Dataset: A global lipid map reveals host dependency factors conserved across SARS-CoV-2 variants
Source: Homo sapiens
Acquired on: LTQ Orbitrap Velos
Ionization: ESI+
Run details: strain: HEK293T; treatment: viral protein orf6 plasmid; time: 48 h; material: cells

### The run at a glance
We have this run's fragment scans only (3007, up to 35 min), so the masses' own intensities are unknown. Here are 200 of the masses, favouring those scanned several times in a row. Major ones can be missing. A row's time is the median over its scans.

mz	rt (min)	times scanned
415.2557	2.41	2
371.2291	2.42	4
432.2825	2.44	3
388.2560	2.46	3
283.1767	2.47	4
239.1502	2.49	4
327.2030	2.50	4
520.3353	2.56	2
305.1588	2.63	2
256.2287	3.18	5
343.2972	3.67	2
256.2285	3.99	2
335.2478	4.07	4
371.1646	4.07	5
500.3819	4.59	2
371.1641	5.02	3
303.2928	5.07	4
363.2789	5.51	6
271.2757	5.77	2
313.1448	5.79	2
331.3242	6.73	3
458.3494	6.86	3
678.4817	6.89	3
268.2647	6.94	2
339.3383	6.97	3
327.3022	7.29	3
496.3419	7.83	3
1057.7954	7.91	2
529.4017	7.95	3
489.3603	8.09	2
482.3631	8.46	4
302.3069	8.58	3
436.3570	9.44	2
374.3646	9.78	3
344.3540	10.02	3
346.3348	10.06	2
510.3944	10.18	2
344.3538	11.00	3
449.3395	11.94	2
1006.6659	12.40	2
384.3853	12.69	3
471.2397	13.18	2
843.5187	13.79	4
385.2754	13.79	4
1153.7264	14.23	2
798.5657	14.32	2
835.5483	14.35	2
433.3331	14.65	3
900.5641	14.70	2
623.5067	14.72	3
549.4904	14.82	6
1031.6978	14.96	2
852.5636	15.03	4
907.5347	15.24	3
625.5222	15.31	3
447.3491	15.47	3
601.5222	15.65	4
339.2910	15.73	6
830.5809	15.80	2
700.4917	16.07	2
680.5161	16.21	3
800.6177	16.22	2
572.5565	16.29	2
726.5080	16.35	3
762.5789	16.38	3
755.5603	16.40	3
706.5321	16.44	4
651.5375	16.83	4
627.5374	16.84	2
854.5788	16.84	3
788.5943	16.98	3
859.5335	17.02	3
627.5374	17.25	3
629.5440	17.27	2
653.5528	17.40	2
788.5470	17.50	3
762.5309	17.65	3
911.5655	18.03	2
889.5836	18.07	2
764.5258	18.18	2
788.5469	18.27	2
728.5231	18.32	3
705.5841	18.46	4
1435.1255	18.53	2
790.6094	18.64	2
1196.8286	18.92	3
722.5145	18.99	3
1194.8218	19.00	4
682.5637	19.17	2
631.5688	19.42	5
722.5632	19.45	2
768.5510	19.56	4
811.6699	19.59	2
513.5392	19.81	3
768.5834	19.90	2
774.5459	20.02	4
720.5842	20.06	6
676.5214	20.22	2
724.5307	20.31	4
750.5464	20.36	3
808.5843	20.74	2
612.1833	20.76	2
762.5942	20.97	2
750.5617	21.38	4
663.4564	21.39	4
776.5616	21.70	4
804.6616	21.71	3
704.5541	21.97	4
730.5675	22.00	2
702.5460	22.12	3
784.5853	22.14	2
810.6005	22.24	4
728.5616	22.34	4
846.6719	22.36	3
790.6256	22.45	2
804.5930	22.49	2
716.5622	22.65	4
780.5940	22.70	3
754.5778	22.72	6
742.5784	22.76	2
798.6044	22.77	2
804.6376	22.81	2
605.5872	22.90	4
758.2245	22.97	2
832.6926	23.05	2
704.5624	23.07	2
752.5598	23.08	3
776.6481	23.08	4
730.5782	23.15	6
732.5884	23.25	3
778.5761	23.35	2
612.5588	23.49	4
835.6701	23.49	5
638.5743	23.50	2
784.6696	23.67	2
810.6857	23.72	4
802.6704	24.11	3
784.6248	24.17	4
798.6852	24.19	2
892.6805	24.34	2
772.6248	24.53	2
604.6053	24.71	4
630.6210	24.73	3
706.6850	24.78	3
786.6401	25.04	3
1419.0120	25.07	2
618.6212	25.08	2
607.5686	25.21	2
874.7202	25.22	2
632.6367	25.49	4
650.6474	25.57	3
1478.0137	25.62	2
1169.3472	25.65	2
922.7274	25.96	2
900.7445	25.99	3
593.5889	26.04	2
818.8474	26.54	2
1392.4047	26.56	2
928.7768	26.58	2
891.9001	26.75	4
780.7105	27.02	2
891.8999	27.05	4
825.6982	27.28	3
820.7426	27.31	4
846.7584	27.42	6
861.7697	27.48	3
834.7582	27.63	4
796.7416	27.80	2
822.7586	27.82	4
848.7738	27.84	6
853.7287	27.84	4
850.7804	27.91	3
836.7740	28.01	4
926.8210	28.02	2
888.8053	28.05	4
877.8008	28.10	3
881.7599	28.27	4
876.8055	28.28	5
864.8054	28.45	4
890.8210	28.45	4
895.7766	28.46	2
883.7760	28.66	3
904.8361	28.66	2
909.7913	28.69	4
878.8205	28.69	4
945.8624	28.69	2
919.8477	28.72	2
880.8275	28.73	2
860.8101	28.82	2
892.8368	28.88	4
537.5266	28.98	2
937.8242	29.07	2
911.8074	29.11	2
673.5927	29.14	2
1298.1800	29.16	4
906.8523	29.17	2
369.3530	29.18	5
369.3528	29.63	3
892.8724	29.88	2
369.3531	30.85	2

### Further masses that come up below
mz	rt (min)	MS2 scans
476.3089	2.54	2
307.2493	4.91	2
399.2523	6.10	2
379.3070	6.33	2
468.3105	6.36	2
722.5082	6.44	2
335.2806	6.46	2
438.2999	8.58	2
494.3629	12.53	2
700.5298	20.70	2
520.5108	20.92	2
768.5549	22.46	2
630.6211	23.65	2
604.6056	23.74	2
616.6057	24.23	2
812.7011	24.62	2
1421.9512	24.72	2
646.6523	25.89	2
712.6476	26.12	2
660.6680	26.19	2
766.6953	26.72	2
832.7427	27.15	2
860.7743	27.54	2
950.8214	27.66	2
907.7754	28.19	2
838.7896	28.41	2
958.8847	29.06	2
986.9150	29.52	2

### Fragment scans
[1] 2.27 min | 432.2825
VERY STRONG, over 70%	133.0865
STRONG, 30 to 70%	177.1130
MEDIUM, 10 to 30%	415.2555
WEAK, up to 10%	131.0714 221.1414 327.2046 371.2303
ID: C18H38O10, seen as [M+NH4]+; assigned to Nonaethylene glycol, OCCOCCOCCOCCOCCOCCOCCOCCOCCO. (p = 0.92). Class: Organooxygen compounds.
Structure candidates for C18H38O10 [M+NH4]+, most likely first: 92% Nonaethylene glycol, OCCOCCOCCOCCOCCOCCOCCOCCOCCO; 8% not listed
Annotated peaks: 415.2555 C18H39O10+ loss of NH3; 177.1130 C8H17O4+; 133.0865 C6H13O3+

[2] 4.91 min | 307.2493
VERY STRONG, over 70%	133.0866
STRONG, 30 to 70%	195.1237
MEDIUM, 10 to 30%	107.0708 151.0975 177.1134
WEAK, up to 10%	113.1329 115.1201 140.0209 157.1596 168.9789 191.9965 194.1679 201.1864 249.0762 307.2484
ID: [M+H]+ of C16H34O5, probably CCCCCCCCOCCOCCOCCOCCO. (p = 0.82). Class: Organooxygen compounds.
Structure candidates for C16H34O5 [M+H]+, most likely first: 82% CCCCCCCCOCCOCCOCCOCCO; 18% not listed
Annotated peaks: 307.2484 C16H35O5+ precursor; 201.1864 C12H25O2+; 195.1237 C8H19O5+; 177.1134 C8H17O4+; 157.1596 C10H21O+; 151.0975 C6H15O4+; 133.0866 C6H13O3+; 113.1329 C8H17+; 107.0708 C4H11O3+

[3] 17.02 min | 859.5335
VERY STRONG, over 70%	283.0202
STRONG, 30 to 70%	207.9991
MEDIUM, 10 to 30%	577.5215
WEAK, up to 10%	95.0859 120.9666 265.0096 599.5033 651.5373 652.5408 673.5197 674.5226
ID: [M+Na]+ of PI 34:1, C43H81O13P. (p = 0.98).
Annotated peaks: 673.5197 C38H74O7P+; 577.5215 C37H69O4+; 283.0202 C6H13NaO9P+

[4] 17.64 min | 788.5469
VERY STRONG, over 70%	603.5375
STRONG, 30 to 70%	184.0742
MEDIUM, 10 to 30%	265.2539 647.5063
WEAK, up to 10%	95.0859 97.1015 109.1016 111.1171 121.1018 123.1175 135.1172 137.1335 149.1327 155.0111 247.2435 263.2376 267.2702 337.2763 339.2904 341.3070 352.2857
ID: Lipid: PS 36:2 (C42H78NO10P, [M+H]+). Sum composition; the individual chains are not resolved.
Annotated peaks: 647.5063 C39H70NO4P+•; 603.5375 C39H71O4+; 352.2857 C21H38NO3+; 339.2904 C21H39O3+; 265.2539 C18H33O+; 123.1175 C9H15+; 121.1018 C9H13+; 109.1016 C8H13+; 97.1015 C7H13+; 95.0859 C7H11+

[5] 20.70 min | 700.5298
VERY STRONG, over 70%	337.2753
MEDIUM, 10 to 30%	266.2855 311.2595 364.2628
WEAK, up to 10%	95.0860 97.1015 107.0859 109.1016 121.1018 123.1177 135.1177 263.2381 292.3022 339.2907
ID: [M+H]+ of PE O-34:3, C39H74NO7P; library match, given at the level the spectrum supports. (ether phosphatidylethanolamine).
Annotated peaks: 364.2628 C18H39NO4P+; 337.2753 C21H37O3+; 266.2855 C18H36N+; 263.2381 C18H31O+; 135.1177 C10H15+; 123.1177 C9H15+; 121.1018 C9H13+; 109.1016 C8H13+; 107.0859 C8H11+; 97.1015 C7H13+; 95.0860 C7H11+

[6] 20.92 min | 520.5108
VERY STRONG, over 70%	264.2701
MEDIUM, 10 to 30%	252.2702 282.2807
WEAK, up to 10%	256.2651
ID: Fragments are those of a ceramide. Mass fits Cer 18:1;O2/16:0, C34H67NO3, as [M+H-H2O]+. Double-bond positions are not determined.
Annotated peaks: 282.2807 C18H36NO+; 264.2701 C18H34N+; 252.2702 C17H34N+

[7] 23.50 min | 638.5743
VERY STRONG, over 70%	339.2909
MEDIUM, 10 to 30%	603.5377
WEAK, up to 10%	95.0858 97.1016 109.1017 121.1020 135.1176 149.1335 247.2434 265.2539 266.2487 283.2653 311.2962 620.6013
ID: Level 3: DG 18:1_18:1 | C39H72O5 | [M+NH4]+.
Annotated peaks: 603.5377 C39H71O4+ loss of H2O + NH3; 339.2909 C21H39O3+; 311.2962 C20H39O2+; 283.2653 C18H35O2+; 265.2539 C18H33O+; 121.1020 C9H13+; 109.1017 C8H13+; 97.1016 C7H13+; 95.0858 C7H11+

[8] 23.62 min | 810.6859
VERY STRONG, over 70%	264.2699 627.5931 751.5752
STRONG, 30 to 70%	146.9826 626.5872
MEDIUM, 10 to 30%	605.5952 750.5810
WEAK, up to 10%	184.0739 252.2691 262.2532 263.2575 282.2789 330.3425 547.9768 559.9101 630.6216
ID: Fragments are those of a hexosylceramide. Mass fits HexCer 18:1;O2/24:1, C48H91NO8, as [M+H]+. Double-bond positions are not determined.
Annotated peaks: 630.6216 C42H80NO2+; 264.2699 C18H34N+; 262.2532 C18H32N+; 252.2691 C17H34N+

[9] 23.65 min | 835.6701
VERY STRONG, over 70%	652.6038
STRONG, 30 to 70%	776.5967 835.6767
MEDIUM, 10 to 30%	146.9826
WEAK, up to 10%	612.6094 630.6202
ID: [M+Na]+ of SM 42:2;O2, C47H93N2O6P. (p = 0.95).
Annotated peaks: 835.6767 C47H93N2NaO6P+ precursor; 776.5967 C44H84NNaO6P+ loss of C3H9N; 146.9826 C2H5NaO4P+

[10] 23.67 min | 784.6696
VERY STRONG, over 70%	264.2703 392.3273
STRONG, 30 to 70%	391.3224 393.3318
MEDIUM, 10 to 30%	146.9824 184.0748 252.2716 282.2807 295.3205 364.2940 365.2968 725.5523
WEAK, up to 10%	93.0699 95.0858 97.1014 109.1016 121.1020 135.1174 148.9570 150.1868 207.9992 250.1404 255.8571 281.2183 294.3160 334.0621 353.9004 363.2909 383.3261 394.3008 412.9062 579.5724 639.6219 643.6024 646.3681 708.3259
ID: Level 3: HexCer 18:1;O2/22:0 | C46H89NO8 | [M+H]+.
Annotated peaks: 579.5724 C38H75O3+; 391.3224 C25H43O3+; 363.2909 C23H39O3+; 294.3160 C20H40N+; 282.2807 C18H36NO+; 264.2703 C18H34N+; 121.1020 C9H13+; 109.1016 C8H13+; 95.0858 C7H11+

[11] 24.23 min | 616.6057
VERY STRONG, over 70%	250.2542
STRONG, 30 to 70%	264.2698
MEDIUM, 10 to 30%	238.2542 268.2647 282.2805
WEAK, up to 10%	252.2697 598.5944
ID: ceramide; Cer 41:2;O2; C41H79NO3; [M+H-H2O]+.
Annotated peaks: 282.2805 C18H36NO+; 268.2647 C17H34NO+; 264.2698 C18H34N+; 252.2697 C17H34N+; 250.2542 C17H32N+; 238.2542 C16H32N+

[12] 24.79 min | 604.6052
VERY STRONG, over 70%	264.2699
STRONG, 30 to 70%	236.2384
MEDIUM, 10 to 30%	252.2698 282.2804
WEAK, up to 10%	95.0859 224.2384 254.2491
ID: [M+H-H2O]+ of Cer 40:1;O2, C40H79NO3 (rule-based lipid annotation). Sum composition; the individual chains are not resolved.
Annotated peaks: 282.2804 C18H36NO+; 264.2699 C18H34N+; 254.2491 C16H32NO+; 252.2698 C17H34N+; 236.2384 C16H30N+; 224.2384 C15H30N+

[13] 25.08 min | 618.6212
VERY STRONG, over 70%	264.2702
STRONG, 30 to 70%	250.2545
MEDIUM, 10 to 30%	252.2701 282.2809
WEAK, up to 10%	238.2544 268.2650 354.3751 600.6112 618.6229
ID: Level 3: Cer 41:1;O2 | C41H81NO3 | [M+H-H2O]+.
Annotated peaks: 618.6229 C41H80NO2+ precursor; 282.2809 C18H36NO+; 268.2650 C17H34NO+; 264.2702 C18H34N+; 252.2701 C17H34N+; 250.2545 C17H32N+; 238.2544 C16H32N+

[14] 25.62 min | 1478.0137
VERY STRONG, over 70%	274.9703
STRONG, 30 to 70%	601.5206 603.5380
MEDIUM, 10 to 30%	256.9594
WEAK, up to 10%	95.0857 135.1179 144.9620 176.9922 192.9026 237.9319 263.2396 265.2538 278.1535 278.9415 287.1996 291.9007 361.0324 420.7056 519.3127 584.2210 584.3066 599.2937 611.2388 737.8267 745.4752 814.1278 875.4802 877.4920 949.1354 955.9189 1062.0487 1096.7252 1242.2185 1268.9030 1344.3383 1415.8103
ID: Tentatively the lipid CL 72:5 (C81H148O17P2, [M+Na]+). (p = 0.56).
Annotated peaks: 274.9703 C3H10NaO9P2+; 265.2538 C18H33O+; 256.9594 C3H8NaO8P2+; 95.0857 C7H11+

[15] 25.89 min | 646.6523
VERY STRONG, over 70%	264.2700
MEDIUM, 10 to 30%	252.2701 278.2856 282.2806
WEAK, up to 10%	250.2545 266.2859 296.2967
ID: Level 3: Cer 18:1;O2/25:0 | C43H85NO3 | [M+H-H2O]+.
Annotated peaks: 282.2806 C18H36NO+; 278.2856 C19H36N+; 264.2700 C18H34N+; 252.2701 C17H34N+; 250.2545 C17H32N+

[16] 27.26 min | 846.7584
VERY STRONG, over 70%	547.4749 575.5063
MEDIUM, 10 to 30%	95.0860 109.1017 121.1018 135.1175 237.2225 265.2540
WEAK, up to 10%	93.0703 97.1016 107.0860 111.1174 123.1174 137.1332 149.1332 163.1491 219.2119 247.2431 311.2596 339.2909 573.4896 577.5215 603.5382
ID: [M+NH4]+ of TG 50:3, C53H96O6 (rule-based lipid annotation).
Annotated peaks: 603.5382 C39H71O4+; 577.5215 C37H69O4+; 575.5063 C37H67O4+; 547.4749 C35H63O4+; 311.2596 C19H35O3+; 265.2540 C18H33O+; 237.2225 C16H29O+; 219.2119 C16H27+; 149.1332 C11H17+; 137.1332 C10H17+; 135.1175 C10H15+; 123.1174 C9H15+; 121.1018 C9H13+; 111.1174 C8H15+; 109.1017 C8H13+; 97.1016 C7H13+; 95.0860 C7H11+

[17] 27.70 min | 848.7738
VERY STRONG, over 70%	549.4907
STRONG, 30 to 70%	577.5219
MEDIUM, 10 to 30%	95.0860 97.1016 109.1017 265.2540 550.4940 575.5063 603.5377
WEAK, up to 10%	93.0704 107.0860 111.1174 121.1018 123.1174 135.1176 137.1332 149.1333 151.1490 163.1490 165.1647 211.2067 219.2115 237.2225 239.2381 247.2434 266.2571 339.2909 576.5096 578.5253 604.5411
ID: [M+NH4]+ of TG 50:2, C53H98O6 (rule-based lipid annotation).
Annotated peaks: 603.5377 C39H71O4+; 577.5219 C37H69O4+; 575.5063 C37H67O4+; 549.4907 C35H65O4+; 265.2540 C18H33O+; 247.2434 C18H31+; 239.2381 C16H31O+; 237.2225 C16H29O+; 211.2067 C14H27O+; 149.1333 C11H17+; 137.1332 C10H17+; 135.1176 C10H15+; 123.1174 C9H15+; 121.1018 C9H13+; 111.1174 C8H15+; 109.1017 C8H13+; 97.1016 C7H13+; 95.0860 C7H11+

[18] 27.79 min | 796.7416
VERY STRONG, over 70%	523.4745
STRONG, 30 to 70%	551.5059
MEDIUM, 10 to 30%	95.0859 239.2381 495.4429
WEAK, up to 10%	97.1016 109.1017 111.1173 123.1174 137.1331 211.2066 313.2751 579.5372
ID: triacylglycerol; TG 46:0; C49H94O6; [M+NH4]+. Only the total of carbons and double bonds is known.
Annotated peaks: 579.5372 C37H71O4+; 551.5059 C35H67O4+; 523.4745 C33H63O4+; 495.4429 C31H59O4+; 239.2381 C16H31O+; 211.2066 C14H27O+; 123.1174 C9H15+; 109.1017 C8H13+; 97.1016 C7H13+; 95.0859 C7H11+

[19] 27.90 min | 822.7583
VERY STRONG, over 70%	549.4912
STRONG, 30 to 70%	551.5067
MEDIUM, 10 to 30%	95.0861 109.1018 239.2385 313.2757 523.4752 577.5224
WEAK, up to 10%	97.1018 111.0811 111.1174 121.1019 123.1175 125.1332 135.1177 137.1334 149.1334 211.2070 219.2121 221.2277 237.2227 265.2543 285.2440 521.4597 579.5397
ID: Level 3: TG 48:1 | C51H96O6 | [M+NH4]+.
Annotated peaks: 577.5224 C37H69O4+; 551.5067 C35H67O4+; 549.4912 C35H65O4+; 523.4752 C33H63O4+; 521.4597 C33H61O4+; 313.2757 C19H37O3+; 239.2385 C16H31O+; 237.2227 C16H29O+; 219.2121 C16H27+; 211.2070 C14H27O+; 137.1334 C10H17+; 135.1177 C10H15+; 123.1175 C9H15+; 121.1019 C9H13+; 109.1018 C8H13+; 97.1018 C7H13+; 95.0861 C7H11+

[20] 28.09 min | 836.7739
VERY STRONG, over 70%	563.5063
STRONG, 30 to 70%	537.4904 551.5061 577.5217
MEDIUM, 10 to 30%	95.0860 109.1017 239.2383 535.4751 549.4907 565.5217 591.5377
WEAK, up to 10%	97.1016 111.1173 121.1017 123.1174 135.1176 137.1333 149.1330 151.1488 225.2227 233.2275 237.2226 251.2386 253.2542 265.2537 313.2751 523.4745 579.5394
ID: Lipid: TG 49:1 (C52H98O6, [M+NH4]+). Only the total of carbons and double bonds is known.
Annotated peaks: 591.5377 C38H71O4+; 577.5217 C37H69O4+; 565.5217 C36H69O4+; 563.5063 C36H67O4+; 551.5061 C35H67O4+; 549.4907 C35H65O4+; 537.4904 C34H65O4+; 535.4751 C34H63O4+; 313.2751 C19H37O3+; 265.2537 C18H33O+; 251.2386 C17H31O+; 239.2383 C16H31O+; 225.2227 C15H29O+; 137.1333 C10H17+; 135.1176 C10H15+; 123.1174 C9H15+; 121.1017 C9H13+; 111.1173 C8H15+; 109.1017 C8H13+; 97.1016 C7H13+; 95.0860 C7H11+

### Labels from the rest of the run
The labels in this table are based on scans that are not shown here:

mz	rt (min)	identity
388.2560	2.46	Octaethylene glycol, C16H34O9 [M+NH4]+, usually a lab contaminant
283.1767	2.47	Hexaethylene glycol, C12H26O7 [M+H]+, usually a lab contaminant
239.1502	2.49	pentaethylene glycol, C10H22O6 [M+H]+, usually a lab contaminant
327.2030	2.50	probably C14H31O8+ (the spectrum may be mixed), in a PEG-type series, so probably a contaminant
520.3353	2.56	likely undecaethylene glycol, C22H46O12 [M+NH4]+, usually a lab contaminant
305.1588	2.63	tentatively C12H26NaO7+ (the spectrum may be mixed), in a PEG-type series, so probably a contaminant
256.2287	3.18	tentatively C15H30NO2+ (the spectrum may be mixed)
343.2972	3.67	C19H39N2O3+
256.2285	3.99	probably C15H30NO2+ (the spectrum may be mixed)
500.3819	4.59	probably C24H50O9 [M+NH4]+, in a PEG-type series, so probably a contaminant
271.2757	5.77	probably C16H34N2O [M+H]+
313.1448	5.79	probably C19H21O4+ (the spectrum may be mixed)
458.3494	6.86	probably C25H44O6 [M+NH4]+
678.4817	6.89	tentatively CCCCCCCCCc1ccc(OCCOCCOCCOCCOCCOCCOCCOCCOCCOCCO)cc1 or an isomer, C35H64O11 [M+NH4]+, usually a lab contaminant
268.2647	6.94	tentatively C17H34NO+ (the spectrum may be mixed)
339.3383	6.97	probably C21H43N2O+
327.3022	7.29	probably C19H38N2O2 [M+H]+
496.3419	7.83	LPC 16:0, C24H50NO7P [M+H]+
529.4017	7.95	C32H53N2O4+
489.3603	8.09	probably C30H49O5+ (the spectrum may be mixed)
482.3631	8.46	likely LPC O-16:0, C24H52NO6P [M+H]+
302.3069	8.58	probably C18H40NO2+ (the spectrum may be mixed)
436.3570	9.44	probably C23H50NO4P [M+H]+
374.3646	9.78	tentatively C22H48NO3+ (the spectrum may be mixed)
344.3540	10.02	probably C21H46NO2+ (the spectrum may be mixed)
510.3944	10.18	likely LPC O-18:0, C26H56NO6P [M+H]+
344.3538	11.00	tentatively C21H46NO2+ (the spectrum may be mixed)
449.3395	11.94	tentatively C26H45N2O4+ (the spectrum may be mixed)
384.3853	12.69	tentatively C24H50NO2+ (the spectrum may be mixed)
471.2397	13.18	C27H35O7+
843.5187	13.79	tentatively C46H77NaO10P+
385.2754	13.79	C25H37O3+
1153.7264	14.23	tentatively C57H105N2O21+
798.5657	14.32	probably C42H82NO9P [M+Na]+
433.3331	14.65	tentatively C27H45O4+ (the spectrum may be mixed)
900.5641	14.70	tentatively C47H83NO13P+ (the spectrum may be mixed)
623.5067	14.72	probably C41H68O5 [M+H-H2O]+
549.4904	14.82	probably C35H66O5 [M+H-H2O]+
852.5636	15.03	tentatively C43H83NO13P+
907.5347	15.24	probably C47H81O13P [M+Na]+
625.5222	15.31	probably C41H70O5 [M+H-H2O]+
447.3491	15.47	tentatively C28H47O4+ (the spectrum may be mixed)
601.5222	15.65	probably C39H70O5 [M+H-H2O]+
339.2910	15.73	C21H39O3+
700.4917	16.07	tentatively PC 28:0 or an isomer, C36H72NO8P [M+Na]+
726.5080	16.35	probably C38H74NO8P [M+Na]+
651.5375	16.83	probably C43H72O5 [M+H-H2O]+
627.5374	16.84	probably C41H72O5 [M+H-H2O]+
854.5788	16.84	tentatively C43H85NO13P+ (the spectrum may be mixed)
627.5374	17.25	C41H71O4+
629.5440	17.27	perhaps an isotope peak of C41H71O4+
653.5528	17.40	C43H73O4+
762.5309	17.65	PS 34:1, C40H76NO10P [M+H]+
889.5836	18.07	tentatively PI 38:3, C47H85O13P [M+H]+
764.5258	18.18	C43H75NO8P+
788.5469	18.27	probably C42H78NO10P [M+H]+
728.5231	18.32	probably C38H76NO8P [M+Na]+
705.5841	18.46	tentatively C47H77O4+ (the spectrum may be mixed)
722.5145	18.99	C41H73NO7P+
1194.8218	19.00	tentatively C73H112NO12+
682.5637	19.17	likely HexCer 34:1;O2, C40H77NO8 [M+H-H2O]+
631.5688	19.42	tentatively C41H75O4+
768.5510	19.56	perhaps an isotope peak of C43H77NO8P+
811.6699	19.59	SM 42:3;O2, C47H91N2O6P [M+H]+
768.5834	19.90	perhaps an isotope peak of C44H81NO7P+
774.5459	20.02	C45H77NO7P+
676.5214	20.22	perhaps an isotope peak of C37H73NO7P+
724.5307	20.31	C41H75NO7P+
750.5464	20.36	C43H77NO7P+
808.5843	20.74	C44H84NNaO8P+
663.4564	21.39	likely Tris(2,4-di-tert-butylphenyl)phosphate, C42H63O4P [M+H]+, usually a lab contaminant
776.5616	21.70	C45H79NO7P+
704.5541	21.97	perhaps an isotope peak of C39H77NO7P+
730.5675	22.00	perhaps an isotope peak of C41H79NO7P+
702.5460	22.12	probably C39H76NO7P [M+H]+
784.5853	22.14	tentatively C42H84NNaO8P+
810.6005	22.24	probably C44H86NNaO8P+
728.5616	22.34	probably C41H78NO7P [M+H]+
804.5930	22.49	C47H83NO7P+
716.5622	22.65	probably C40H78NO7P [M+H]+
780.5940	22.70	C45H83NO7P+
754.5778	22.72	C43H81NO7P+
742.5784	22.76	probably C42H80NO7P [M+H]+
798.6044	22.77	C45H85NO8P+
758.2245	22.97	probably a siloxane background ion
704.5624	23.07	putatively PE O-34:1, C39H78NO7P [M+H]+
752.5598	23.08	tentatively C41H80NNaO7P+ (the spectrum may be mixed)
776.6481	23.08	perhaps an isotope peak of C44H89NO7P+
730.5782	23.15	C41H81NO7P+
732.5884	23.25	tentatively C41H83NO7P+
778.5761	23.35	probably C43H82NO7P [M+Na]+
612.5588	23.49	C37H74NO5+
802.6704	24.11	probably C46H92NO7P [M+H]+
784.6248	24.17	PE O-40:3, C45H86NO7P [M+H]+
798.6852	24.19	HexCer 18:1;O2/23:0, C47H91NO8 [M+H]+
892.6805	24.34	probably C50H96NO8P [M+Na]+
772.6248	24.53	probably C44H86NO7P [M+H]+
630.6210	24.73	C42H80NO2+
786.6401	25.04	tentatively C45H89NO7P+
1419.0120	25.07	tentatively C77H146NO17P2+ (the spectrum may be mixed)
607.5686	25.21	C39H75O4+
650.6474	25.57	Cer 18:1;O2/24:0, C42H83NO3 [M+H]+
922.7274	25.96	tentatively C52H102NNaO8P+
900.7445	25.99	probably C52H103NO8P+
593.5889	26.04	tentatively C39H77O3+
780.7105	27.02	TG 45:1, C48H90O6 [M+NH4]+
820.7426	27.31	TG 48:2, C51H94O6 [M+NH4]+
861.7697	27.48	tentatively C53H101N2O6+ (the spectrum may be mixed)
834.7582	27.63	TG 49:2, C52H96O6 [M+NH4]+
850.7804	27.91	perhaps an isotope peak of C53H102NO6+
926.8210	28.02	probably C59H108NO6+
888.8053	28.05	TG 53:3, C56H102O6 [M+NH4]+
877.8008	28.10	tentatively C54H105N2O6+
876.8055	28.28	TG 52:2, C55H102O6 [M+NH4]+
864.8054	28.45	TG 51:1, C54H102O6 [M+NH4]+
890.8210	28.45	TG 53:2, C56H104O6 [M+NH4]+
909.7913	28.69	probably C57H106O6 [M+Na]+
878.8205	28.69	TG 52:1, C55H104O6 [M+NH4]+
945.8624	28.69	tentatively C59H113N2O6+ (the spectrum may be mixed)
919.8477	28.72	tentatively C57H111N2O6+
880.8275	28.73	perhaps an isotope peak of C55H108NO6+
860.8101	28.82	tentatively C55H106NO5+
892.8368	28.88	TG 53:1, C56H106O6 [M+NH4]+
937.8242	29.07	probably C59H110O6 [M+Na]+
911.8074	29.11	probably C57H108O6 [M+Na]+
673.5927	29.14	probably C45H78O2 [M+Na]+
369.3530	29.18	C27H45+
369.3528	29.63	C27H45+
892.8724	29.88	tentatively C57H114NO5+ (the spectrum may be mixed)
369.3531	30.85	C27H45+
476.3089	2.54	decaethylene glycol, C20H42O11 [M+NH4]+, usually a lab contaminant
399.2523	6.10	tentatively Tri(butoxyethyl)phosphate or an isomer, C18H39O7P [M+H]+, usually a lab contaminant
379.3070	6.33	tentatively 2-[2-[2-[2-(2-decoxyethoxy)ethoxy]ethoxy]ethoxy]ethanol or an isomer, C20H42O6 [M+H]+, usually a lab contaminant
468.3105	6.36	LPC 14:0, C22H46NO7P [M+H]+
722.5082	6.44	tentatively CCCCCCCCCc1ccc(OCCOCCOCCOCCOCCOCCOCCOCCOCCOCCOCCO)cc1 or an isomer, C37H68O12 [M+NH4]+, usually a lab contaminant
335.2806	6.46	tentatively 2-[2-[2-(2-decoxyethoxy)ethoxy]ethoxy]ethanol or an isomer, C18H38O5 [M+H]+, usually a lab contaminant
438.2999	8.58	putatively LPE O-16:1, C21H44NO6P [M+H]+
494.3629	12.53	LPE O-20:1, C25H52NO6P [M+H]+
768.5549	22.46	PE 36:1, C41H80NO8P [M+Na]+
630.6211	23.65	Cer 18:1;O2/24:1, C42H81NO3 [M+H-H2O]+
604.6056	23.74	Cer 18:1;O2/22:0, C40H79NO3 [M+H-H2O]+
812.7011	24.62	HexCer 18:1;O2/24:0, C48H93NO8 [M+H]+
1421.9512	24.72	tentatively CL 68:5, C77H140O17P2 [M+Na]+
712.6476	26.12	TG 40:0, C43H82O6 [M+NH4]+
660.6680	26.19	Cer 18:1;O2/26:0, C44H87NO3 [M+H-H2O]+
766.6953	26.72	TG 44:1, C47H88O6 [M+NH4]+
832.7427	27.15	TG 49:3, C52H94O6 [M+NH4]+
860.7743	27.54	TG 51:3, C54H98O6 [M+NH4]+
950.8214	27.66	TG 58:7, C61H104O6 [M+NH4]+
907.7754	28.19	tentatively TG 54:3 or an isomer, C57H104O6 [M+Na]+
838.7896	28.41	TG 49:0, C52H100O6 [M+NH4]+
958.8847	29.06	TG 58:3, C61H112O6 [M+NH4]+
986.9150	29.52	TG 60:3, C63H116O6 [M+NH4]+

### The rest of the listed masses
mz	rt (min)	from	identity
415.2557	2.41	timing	probably [M+H]+ of the molecule that gives 432.2825 (Nonaethylene glycol), usually a lab contaminant
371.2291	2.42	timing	probably [M+H]+ of the molecule that gives 388.2560 (Octaethylene glycol), usually a lab contaminant
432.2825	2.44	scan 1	Nonaethylene glycol, C18H38O10 [M+NH4]+, usually a lab contaminant
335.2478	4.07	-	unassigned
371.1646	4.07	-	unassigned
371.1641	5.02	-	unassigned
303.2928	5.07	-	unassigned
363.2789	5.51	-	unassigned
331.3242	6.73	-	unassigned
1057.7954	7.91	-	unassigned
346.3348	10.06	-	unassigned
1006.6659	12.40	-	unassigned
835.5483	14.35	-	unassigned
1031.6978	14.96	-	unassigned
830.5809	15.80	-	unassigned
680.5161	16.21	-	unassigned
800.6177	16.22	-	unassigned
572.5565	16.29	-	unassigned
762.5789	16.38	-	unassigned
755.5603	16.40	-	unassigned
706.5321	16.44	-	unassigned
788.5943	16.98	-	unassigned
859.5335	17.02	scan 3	PI 34:1, C43H81O13P [M+Na]+
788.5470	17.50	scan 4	PS 36:2, C42H78NO10P [M+H]+
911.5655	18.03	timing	probably [M+Na]+ of the molecule that gives 889.5836 (tentatively PI 38:3)
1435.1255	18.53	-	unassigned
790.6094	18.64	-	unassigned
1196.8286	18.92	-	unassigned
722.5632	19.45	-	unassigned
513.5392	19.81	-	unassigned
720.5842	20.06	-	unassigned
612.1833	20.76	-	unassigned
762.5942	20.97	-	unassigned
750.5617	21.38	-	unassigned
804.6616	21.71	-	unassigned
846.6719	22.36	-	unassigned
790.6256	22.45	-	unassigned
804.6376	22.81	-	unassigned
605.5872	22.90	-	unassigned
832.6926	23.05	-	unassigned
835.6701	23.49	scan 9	SM 42:2;O2, C47H93N2O6P [M+Na]+
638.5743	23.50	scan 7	DG 18:1_18:1, C39H72O5 [M+NH4]+
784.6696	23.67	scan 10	HexCer 18:1;O2/22:0, C46H89NO8 [M+H]+
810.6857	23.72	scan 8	HexCer 18:1;O2/24:1, C48H91NO8 [M+H]+
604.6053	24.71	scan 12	Cer 40:1;O2, C40H79NO3 [M+H-H2O]+
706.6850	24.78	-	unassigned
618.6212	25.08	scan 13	Cer 41:1;O2, C41H81NO3 [M+H-H2O]+
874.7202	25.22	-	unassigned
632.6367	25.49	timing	probably [M+H-H2O]+ of the molecule that gives 650.6474 (Cer 18:1;O2/24:0)
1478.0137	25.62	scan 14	tentatively CL 72:5, C81H148O17P2 [M+Na]+
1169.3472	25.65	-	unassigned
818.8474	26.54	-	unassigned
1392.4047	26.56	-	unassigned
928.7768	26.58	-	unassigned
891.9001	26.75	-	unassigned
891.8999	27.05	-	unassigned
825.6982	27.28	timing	probably [M+Na]+ of the molecule that gives 820.7426 (TG 48:2)
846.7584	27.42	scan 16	TG 50:3, C53H96O6 [M+NH4]+
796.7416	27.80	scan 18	TG 46:0, C49H94O6 [M+NH4]+
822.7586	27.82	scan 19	TG 48:1, C51H96O6 [M+NH4]+
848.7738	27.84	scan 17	TG 50:2, C53H98O6 [M+NH4]+
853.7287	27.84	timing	probably [M+Na]+ of the molecule that gives 848.7738 (TG 50:2)
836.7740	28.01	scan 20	TG 49:1, C52H98O6 [M+NH4]+
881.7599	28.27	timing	probably [M+Na]+ of the molecule that gives 876.8055 (TG 52:2)
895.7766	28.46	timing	probably [M+Na]+ of the molecule that gives 890.8210 (TG 53:2)
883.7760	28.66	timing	probably [M+Na]+ of the molecule that gives 878.8205 (TG 52:1)
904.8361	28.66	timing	probably [M+NH4]+ of the molecule that gives 909.7913 (C57H106O6)
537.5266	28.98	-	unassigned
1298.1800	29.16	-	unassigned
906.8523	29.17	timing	probably [M+NH4]+ of the molecule that gives 911.8074 (C57H108O6)
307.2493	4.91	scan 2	likely CCCCCCCCOCCOCCOCCOCCO, C16H34O5 [M+H]+, usually a lab contaminant
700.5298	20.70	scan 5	putatively PE O-34:3, C39H74NO7P [M+H]+
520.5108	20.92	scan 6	Cer 18:1;O2/16:0, C34H67NO3 [M+H-H2O]+
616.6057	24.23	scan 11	Cer 41:2;O2, C41H79NO3 [M+H-H2O]+
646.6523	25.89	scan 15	Cer 18:1;O2/25:0, C43H85NO3 [M+H-H2O]+

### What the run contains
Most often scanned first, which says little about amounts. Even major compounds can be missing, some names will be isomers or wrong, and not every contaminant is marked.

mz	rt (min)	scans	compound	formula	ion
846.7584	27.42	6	TG 50:3	C53H96O6	[M+NH4]+
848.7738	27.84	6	TG 50:2	C53H98O6	[M+NH4]+
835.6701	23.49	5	SM 42:2;O2	C47H93N2O6P	[M+Na]+
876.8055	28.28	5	TG 52:2	C55H102O6	[M+NH4]+
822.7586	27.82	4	TG 48:1	C51H96O6	[M+NH4]+
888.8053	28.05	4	TG 53:3	C56H102O6	[M+NH4]+
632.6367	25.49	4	Cer 18:1;O2/24:0	C42H83NO3	probably [M+H-H2O]+
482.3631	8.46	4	likely LPC O-16:0	C24H52NO6P	[M+H]+
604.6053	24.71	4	Cer 40:1;O2	C40H79NO3	[M+H-H2O]+
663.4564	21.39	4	likely Tris(2,4-di-tert-butylphenyl)phosphate, usually a lab contaminant	C42H63O4P	[M+H]+
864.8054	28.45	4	TG 51:1	C54H102O6	[M+NH4]+
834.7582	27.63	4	TG 49:2	C52H96O6	[M+NH4]+
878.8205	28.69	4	TG 52:1	C55H104O6	[M+NH4]+
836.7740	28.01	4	TG 49:1	C52H98O6	[M+NH4]+
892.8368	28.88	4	TG 53:1	C56H106O6	[M+NH4]+
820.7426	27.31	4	TG 48:2	C51H94O6	[M+NH4]+
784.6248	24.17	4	PE O-40:3	C45H86NO7P	[M+H]+
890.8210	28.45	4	TG 53:2	C56H104O6	[M+NH4]+
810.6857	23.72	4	HexCer 18:1;O2/24:1	C48H91NO8	[M+H]+
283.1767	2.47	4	Hexaethylene glycol, usually a lab contaminant	C12H26O7	[M+H]+
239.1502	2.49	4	pentaethylene glycol, usually a lab contaminant	C10H22O6	[M+H]+
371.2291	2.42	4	Octaethylene glycol, usually a lab contaminant	C16H34O9	probably [M+H]+
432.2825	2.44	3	Nonaethylene glycol, usually a lab contaminant	C18H38O10	[M+NH4]+
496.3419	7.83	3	LPC 16:0	C24H50NO7P	[M+H]+
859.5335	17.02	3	PI 34:1	C43H81O13P	[M+Na]+
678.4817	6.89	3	tentatively CCCCCCCCCc1ccc(OCCOCCOCCOCCOCCOCCOCCOCCOCCOCCO)cc1 or an isomer, usually a lab contaminant	C35H64O11	[M+NH4]+
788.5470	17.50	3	PS 36:2	C42H78NO10P	[M+H]+
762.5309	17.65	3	PS 34:1	C40H76NO10P	[M+H]+
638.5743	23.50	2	DG 18:1_18:1	C39H72O5	[M+NH4]+
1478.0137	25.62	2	tentatively CL 72:5	C81H148O17P2	[M+Na]+
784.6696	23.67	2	HexCer 18:1;O2/22:0	C46H89NO8	[M+H]+
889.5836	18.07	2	tentatively PI 38:3	C47H85O13P	[M+H]+
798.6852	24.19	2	HexCer 18:1;O2/23:0	C47H91NO8	[M+H]+
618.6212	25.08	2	Cer 41:1;O2	C41H81NO3	[M+H-H2O]+
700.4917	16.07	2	tentatively PC 28:0 or an isomer	C36H72NO8P	[M+Na]+
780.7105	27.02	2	TG 45:1	C48H90O6	[M+NH4]+
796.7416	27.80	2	TG 46:0	C49H94O6	[M+NH4]+
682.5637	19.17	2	likely HexCer 34:1;O2	C40H77NO8	[M+H-H2O]+
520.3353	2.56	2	likely undecaethylene glycol, usually a lab contaminant	C22H46O12	[M+NH4]+
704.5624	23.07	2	putatively PE O-34:1	C39H78NO7P	[M+H]+
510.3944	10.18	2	likely LPC O-18:0	C26H56NO6P	[M+H]+
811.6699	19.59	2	SM 42:3;O2	C47H91N2O6P	[M+H]+
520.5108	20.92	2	Cer 18:1;O2/16:0	C34H67NO3	[M+H-H2O]+
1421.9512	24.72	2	tentatively CL 68:5	C77H140O17P2	[M+Na]+
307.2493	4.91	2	likely CCCCCCCCOCCOCCOCCOCCO, usually a lab contaminant	C16H34O5	[M+H]+
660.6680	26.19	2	Cer 18:1;O2/26:0	C44H87NO3	[M+H-H2O]+
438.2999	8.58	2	putatively LPE O-16:1	C21H44NO6P	[M+H]+
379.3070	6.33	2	tentatively 2-[2-[2-[2-(2-decoxyethoxy)ethoxy]ethoxy]ethoxy]ethanol or an isomer, usually a lab contaminant	C20H42O6	[M+H]+
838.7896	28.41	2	TG 49:0	C52H100O6	[M+NH4]+
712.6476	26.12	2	TG 40:0	C43H82O6	[M+NH4]+
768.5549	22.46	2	PE 36:1	C41H80NO8P	[M+Na]+
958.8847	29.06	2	TG 58:3	C61H112O6	[M+NH4]+
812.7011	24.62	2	HexCer 18:1;O2/24:0	C48H93NO8	[M+H]+
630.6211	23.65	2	Cer 18:1;O2/24:1	C42H81NO3	[M+H-H2O]+
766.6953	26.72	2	TG 44:1	C47H88O6	[M+NH4]+
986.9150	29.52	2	TG 60:3	C63H116O6	[M+NH4]+
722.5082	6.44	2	tentatively CCCCCCCCCc1ccc(OCCOCCOCCOCCOCCOCCOCCOCCOCCOCCOCCO)cc1 or an isomer, usually a lab contaminant	C37H68O12	[M+NH4]+
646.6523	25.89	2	Cer 18:1;O2/25:0	C43H85NO3	[M+H-H2O]+
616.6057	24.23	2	Cer 41:2;O2	C41H79NO3	[M+H-H2O]+
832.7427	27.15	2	TG 49:3	C52H94O6	[M+NH4]+
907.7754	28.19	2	tentatively TG 54:3 or an isomer	C57H104O6	[M+Na]+
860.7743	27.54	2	TG 51:3	C54H98O6	[M+NH4]+
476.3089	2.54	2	decaethylene glycol, usually a lab contaminant	C20H42O11	[M+NH4]+
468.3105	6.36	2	LPC 14:0	C22H46NO7P	[M+H]+
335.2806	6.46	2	tentatively 2-[2-[2-(2-decoxyethoxy)ethoxy]ethoxy]ethanol or an isomer, usually a lab contaminant	C18H38O5	[M+H]+
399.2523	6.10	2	tentatively Tri(butoxyethyl)phosphate or an isomer, usually a lab contaminant	C18H39O7P	[M+H]+
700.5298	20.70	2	putatively PE O-34:3	C39H74NO7P	[M+H]+
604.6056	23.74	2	Cer 18:1;O2/22:0	C40H79NO3	[M+H-H2O]+
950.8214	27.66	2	TG 58:7	C61H104O6	[M+NH4]+
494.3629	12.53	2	LPE O-20:1	C25H52NO6P	[M+H]+